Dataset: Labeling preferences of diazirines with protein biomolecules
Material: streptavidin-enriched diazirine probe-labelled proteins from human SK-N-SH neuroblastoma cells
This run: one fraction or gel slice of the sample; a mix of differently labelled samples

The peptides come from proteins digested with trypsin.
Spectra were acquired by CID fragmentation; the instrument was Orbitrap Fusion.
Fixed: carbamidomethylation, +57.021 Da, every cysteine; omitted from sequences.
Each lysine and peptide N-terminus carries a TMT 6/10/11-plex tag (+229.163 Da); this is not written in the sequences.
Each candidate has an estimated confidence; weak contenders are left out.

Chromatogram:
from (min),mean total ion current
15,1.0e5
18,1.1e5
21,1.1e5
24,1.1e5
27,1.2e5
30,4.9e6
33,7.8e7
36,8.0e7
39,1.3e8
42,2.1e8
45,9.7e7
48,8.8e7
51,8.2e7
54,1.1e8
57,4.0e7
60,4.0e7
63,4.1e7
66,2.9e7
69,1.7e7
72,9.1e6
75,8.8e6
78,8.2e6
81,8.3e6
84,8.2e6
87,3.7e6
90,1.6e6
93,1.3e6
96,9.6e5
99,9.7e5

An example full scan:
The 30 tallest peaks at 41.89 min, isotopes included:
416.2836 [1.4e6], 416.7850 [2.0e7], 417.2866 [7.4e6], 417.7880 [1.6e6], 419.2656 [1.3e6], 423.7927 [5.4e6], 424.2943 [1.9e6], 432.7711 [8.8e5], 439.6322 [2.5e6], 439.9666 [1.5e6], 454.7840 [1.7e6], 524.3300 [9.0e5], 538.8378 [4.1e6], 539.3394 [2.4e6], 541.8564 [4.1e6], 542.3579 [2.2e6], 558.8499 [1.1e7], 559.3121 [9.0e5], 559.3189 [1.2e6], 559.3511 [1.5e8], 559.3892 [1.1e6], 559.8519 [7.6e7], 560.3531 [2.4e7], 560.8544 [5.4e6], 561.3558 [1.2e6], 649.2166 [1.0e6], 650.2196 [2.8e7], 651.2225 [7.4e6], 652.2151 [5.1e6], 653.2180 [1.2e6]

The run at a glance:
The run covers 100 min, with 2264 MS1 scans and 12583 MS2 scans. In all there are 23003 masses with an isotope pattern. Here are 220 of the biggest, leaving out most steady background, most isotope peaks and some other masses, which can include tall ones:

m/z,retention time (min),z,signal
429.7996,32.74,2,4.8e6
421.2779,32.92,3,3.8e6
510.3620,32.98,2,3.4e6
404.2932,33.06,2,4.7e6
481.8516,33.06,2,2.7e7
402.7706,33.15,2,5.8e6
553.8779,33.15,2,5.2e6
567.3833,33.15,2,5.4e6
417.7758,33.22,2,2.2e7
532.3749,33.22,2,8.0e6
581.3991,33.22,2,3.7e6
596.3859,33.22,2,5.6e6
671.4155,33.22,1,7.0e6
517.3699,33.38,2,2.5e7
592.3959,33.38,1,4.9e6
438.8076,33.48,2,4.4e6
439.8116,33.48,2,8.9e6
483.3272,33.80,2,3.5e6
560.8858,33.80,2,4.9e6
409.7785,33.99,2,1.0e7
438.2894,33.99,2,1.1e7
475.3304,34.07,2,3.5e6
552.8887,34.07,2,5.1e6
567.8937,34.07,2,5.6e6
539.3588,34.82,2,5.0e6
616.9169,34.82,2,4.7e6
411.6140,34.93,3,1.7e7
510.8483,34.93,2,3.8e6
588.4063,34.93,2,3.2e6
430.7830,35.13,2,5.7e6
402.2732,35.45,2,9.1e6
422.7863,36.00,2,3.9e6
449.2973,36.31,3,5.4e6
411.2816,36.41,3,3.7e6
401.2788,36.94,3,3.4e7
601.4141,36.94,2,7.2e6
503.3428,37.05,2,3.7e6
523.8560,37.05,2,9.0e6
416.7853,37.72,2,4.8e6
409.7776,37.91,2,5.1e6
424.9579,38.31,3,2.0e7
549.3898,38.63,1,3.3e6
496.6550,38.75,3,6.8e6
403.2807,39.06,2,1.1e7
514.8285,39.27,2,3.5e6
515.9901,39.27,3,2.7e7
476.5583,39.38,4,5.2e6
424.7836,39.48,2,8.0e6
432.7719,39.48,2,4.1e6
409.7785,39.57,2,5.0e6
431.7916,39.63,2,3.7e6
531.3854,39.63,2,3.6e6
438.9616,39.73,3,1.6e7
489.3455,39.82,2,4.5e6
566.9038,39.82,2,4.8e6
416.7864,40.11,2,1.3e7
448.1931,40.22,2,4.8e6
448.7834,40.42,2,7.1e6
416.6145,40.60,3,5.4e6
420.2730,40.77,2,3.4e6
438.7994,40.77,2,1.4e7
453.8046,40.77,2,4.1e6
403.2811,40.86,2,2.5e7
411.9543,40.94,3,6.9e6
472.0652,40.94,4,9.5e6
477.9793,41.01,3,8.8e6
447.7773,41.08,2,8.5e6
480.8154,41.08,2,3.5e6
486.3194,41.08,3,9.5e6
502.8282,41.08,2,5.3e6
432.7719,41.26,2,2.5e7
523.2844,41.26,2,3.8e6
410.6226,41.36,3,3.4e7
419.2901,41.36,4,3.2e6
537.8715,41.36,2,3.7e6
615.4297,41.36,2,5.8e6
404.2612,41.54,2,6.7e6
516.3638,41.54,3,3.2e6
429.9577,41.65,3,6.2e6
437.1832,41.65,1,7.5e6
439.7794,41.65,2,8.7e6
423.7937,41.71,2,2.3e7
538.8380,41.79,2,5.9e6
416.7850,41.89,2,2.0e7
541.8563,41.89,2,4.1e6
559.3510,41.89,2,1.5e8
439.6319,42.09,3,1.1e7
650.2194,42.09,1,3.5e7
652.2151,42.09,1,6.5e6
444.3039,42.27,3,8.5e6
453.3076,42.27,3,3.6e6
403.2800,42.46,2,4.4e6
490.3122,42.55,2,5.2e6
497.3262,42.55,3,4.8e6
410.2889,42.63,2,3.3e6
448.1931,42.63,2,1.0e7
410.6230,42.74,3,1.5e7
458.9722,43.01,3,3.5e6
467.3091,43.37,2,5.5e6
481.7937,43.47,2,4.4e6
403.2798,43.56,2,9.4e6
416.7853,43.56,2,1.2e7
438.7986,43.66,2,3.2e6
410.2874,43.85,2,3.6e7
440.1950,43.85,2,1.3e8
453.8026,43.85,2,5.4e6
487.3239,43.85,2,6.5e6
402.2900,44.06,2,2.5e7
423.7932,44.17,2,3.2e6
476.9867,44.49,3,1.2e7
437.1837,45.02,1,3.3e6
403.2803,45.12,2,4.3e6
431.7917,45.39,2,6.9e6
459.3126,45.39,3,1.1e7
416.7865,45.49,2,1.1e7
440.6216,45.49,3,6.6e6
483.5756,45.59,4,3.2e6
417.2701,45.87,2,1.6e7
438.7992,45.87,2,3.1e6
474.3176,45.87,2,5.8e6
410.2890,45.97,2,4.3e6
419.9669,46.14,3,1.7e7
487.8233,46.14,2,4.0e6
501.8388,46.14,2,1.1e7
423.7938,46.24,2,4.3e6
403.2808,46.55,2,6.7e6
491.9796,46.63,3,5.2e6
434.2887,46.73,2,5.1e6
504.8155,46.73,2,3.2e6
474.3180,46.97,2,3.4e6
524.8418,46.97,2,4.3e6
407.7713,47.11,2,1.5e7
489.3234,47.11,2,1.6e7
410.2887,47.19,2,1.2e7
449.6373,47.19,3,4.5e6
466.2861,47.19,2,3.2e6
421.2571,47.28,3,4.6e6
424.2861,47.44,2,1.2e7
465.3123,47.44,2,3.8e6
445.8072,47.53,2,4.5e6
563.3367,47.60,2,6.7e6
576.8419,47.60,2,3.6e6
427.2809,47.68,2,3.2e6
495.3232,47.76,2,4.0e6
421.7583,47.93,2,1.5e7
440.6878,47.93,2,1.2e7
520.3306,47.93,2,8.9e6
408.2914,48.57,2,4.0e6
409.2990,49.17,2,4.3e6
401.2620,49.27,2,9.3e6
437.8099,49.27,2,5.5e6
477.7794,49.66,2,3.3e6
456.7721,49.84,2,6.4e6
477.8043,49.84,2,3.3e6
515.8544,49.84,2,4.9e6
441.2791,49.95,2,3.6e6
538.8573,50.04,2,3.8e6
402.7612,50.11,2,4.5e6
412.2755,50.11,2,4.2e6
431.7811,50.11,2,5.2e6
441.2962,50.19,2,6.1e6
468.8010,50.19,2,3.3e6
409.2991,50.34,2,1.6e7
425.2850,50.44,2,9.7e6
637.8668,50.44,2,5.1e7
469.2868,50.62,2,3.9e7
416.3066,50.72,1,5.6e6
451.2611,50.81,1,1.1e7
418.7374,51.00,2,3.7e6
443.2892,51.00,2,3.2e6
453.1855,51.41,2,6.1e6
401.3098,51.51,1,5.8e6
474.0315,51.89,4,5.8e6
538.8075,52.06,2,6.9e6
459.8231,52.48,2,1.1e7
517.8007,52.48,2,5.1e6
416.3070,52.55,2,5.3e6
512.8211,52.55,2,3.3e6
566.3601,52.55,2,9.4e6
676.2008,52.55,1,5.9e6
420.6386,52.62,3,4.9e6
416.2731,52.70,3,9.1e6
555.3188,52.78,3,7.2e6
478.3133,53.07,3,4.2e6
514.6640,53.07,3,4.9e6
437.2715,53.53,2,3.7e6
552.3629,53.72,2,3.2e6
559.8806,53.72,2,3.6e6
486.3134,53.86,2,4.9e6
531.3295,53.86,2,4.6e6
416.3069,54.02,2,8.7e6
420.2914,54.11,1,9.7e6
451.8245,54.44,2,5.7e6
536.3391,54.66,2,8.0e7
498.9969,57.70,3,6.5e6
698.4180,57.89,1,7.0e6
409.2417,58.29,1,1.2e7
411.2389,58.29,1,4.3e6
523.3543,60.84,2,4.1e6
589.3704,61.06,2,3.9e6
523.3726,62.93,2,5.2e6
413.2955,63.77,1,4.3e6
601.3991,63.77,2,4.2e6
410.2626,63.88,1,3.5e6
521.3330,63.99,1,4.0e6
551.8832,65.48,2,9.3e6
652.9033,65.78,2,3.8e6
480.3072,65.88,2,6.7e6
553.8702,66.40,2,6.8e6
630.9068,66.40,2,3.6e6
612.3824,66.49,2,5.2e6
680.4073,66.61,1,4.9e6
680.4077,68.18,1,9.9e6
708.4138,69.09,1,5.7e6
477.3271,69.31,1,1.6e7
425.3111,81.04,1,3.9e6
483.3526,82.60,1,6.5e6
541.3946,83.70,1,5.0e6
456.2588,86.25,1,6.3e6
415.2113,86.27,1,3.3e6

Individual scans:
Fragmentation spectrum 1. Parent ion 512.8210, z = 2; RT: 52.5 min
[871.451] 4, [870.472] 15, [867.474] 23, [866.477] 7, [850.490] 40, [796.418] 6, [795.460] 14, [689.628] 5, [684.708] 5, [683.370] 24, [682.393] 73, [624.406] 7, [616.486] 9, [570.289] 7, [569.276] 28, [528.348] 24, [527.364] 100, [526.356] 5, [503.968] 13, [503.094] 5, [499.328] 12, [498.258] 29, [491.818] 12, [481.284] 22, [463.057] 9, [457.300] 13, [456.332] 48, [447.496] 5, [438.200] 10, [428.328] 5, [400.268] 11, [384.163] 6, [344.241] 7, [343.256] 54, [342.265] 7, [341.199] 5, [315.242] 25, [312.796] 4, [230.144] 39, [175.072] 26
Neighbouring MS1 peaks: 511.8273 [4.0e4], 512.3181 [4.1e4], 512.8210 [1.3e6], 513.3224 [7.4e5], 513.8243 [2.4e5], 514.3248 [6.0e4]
Interpretation: IIAPPER, 0.98
Matched peaks:
- a(1), 315.242
- b(1), 343.256
- a(2), 428.328
- b(2), 456.332
- y(4), 498.258
- b(3), 527.364
- y(5), 569.276
- y(5)+i, 570.289
- b(4), 624.406
- y(6), 682.393
- b(6), 850.490

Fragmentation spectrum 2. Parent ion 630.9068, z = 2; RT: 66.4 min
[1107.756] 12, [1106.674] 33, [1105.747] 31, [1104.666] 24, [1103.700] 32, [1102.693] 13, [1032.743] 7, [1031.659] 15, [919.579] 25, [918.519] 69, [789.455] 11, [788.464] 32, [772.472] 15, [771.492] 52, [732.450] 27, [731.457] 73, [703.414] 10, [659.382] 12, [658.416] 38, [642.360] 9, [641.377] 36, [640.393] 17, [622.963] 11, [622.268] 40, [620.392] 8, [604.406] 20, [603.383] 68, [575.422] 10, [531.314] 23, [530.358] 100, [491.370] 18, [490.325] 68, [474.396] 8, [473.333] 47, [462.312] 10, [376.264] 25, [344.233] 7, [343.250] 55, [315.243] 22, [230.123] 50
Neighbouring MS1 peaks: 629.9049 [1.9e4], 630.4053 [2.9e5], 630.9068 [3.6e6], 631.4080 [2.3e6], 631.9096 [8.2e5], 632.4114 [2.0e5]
Interpretation: LFLQGPK, 0.99
Matched peaks:
- b(1), 343.250
- y(1), 376.264
- a(2), 462.312
- y(2), 473.333
- b(2), 490.325
- y(3), 530.358
- a(3), 575.422
- b(3), 603.383
- y(4)-H2O, 640.393
- y(4)-NH3, 641.377
- y(4), 658.416
- b(4), 731.457
- b(4)+i, 732.450
- y(5), 771.492
- b(5), 788.464
- b(5)+i, 789.455
- y(6), 918.519

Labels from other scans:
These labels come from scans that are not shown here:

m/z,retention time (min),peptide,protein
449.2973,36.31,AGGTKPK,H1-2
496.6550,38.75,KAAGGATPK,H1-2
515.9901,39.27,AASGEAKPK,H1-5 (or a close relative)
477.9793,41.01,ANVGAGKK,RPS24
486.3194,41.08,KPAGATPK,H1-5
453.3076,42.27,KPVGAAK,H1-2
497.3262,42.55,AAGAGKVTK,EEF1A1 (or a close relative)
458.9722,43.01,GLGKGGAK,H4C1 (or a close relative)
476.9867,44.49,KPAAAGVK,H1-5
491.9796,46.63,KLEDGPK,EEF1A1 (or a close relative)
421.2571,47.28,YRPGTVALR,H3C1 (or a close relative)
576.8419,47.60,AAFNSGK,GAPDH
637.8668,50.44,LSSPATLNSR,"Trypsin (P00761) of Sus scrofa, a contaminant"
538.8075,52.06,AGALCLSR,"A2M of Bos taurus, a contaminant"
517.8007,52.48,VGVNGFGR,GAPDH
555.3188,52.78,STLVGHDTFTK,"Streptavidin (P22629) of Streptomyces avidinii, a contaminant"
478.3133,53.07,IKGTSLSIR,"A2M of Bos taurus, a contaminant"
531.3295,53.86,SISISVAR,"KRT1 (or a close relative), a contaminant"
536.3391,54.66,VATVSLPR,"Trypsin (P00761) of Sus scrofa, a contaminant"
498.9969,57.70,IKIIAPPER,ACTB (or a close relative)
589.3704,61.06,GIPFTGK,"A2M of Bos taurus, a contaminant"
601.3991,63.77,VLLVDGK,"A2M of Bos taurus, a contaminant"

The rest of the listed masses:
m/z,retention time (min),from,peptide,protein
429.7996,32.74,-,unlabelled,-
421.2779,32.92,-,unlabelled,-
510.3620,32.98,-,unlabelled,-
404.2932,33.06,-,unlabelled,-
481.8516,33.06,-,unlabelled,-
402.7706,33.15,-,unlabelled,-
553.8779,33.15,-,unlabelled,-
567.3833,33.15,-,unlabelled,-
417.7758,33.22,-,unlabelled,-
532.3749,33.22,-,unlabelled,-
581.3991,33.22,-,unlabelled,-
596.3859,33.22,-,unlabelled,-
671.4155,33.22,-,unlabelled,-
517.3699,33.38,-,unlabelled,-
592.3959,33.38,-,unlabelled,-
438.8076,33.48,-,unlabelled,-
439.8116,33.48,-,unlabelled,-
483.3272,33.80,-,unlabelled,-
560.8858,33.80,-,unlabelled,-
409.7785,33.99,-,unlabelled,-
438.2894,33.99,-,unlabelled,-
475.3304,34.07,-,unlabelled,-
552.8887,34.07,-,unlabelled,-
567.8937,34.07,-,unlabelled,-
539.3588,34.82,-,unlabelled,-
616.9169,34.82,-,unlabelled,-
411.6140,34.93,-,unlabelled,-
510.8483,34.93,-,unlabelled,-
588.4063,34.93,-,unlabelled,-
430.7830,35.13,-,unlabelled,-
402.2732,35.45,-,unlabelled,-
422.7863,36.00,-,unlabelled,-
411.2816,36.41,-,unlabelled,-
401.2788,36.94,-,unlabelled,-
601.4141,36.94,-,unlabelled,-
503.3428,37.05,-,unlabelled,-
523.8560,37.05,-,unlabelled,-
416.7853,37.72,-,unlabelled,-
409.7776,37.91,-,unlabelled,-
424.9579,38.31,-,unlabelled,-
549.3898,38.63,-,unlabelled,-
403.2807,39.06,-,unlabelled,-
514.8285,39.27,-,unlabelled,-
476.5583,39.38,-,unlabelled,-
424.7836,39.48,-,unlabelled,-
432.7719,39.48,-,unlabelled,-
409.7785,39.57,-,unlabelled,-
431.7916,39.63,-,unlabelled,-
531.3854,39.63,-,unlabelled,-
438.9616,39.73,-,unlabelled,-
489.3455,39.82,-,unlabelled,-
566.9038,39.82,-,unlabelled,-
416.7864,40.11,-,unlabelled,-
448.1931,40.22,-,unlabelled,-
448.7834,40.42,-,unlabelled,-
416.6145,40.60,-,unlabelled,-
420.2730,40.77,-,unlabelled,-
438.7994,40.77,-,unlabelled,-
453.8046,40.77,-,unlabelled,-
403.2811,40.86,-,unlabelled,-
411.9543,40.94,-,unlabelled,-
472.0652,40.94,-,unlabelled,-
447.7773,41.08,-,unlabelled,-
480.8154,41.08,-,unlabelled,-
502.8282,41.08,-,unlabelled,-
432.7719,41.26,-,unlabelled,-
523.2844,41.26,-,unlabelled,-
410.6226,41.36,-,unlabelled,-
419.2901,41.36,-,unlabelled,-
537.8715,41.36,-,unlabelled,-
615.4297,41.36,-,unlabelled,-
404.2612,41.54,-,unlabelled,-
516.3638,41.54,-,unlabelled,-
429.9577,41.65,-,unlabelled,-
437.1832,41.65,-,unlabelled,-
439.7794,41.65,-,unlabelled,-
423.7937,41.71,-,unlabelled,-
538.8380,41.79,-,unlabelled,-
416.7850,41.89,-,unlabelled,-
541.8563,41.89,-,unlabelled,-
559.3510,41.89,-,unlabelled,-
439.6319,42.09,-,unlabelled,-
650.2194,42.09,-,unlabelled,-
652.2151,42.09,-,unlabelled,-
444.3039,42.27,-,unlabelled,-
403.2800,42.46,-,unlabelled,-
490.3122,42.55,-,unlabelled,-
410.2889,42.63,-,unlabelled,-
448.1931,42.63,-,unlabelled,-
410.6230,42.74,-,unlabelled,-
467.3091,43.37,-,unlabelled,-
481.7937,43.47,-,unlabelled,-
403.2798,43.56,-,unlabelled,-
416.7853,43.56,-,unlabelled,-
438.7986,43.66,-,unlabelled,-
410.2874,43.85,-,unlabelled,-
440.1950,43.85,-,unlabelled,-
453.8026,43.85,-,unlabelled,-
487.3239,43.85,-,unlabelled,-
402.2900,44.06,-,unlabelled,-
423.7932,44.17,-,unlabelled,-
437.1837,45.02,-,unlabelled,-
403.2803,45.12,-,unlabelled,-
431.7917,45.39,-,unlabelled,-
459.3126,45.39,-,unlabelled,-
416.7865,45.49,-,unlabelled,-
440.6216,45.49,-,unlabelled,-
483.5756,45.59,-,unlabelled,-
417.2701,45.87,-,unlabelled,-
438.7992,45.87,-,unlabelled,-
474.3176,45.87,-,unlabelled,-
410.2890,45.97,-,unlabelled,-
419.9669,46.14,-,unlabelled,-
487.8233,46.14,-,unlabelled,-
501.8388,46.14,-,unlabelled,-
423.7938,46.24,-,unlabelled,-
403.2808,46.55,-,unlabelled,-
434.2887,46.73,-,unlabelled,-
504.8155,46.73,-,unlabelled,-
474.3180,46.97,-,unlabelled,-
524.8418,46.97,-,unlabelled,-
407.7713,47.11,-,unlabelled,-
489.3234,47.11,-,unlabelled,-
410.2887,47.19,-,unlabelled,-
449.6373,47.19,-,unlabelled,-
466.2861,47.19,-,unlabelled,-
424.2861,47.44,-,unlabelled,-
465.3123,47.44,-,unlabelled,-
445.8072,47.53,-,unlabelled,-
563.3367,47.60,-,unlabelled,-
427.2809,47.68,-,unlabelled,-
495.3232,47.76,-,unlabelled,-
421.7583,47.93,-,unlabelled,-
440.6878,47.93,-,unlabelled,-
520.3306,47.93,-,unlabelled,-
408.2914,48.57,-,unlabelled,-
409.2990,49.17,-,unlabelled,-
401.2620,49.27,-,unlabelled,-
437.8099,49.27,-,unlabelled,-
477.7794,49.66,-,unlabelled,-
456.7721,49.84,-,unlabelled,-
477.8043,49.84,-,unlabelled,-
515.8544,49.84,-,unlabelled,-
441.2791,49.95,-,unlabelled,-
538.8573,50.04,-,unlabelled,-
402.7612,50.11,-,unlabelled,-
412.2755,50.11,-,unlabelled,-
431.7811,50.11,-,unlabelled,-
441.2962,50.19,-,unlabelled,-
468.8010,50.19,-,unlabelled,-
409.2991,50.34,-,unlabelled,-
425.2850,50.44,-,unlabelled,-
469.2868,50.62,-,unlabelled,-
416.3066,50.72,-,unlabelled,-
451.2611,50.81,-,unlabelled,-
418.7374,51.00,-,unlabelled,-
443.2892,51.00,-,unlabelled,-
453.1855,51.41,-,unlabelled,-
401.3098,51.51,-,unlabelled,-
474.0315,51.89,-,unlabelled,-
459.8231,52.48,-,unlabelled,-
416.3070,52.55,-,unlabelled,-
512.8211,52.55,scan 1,IIAPPER,ACTB (or a close relative)
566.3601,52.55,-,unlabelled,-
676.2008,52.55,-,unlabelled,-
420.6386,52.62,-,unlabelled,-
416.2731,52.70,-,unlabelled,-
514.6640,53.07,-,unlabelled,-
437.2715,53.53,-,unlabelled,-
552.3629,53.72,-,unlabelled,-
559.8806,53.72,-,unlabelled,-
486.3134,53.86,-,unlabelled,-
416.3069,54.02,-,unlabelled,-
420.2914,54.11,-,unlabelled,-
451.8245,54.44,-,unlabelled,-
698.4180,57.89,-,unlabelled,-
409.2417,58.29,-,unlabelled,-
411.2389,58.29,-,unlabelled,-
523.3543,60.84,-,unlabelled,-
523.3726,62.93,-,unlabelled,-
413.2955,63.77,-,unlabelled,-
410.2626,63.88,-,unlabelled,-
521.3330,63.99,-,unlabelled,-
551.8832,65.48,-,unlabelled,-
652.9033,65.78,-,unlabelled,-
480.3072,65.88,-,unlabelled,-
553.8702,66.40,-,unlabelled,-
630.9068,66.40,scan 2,LFLQGPK,PC
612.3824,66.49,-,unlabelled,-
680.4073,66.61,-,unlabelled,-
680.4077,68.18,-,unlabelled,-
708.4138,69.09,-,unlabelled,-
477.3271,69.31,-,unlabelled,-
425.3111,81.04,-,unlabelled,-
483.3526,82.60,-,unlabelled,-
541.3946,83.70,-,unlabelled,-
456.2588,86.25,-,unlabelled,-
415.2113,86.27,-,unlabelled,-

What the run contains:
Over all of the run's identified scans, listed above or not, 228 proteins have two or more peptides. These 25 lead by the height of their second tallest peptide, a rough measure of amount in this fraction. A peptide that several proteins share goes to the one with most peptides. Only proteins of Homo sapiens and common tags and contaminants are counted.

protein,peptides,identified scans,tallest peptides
"Trypsin (P00761, Sus scrofa), a common contaminant",20,144,8.0e7 5.1e7 1.3e6
"Histone H1.5 (H1-5, P16401)",14,55,2.7e7 1.2e7 9.5e6
"Histone H1.2 (H1-2, P16403)",9,31,6.8e6 6.1e6 5.4e6
"Actin, cytoplasmic 1 (ACTB, P60709) (or a close relative)",23,80,6.5e6 5.1e6 4.5e6
"Elongation factor 1-alpha 1 (EEF1A1, P68104) (or a close relative)",12,31,5.2e6 4.8e6 3.2e6
"Alpha-2-macroglobulin (A2M, Q7SIH1, Bos taurus), a common contaminant",42,100,6.9e6 4.2e6 4.2e6
"Keratin, type II cytoskeletal 1 (KRT1, P04264), a common contaminant",21,64,4.6e6 3.7e6 2.5e6
"Glyceraldehyde-3-phosphate dehydrogenase (GAPDH, P04406)",16,46,5.1e6 3.6e6 1.9e6
"Histone H4 (H4C1, P62805)",5,15,3.5e6 2.5e6 1.2e6
"Albumin (ALB, P02769, Bos taurus), a common contaminant",14,42,3.0e6 2.4e6 1.2e6
"Histone H1.3 (H1-3, P16402)",5,18,2.6e6 2.3e6 1.4e6
"Histone H3.1 (H3C1, P68431) (or a close relative)",4,12,4.6e6 2.3e6 5.0e5
"Keratin, type I cytoskeletal 9 (KRT9, P35527), a common contaminant",15,25,2.9e6 2.2e6 2.1e6
"Histone H1.4 (H1-4, P10412)",3,10,2.7e6 2.2e6 7.1e5
"Pyruvate carboxylase, mitochondrial (PC, P11498)",17,50,3.6e6 1.9e6 3.4e5
"Heat shock cognate 71 kDa protein (HSPA8, P11142)",14,32,4.0e6 1.7e6 6.1e5
"Myosin-9 (MYH9, P35579)",27,56,2.2e6 1.4e6 7.1e5
"Small ribosomal subunit protein eS24 (RPS24, P62847)",3,10,8.8e6 1.4e6 7.3e4
"Heat shock protein HSP 90-beta (HSP90AB1, P08238) (or a close relative)",12,29,1.4e6 1.3e6 5.1e5
"Endoplasmic reticulum chaperone BiP (HSPA5, P11021)",3,6,1.7e6 1.3e6 2.5e5
"Annexin A2 (ANXA2, P07355)",11,25,1.5e6 1.2e6 8.3e5
"Large ribosomal subunit protein eL29 (RPL29, P47914)",8,17,1.5e6 1.2e6 9.9e5
"ADP/ATP translocase 3 (SLC25A6, P12236)",8,15,2.0e6 1.2e6 7.2e5
"Streptavidin (P22629, Streptomyces avidinii), a common contaminant",14,40,7.2e6 1.1e6 1.1e6
"Keratin, type I cytoskeletal 10 (KRT10, P13645), a common contaminant",14,38,1.7e6 1.0e6 5.6e5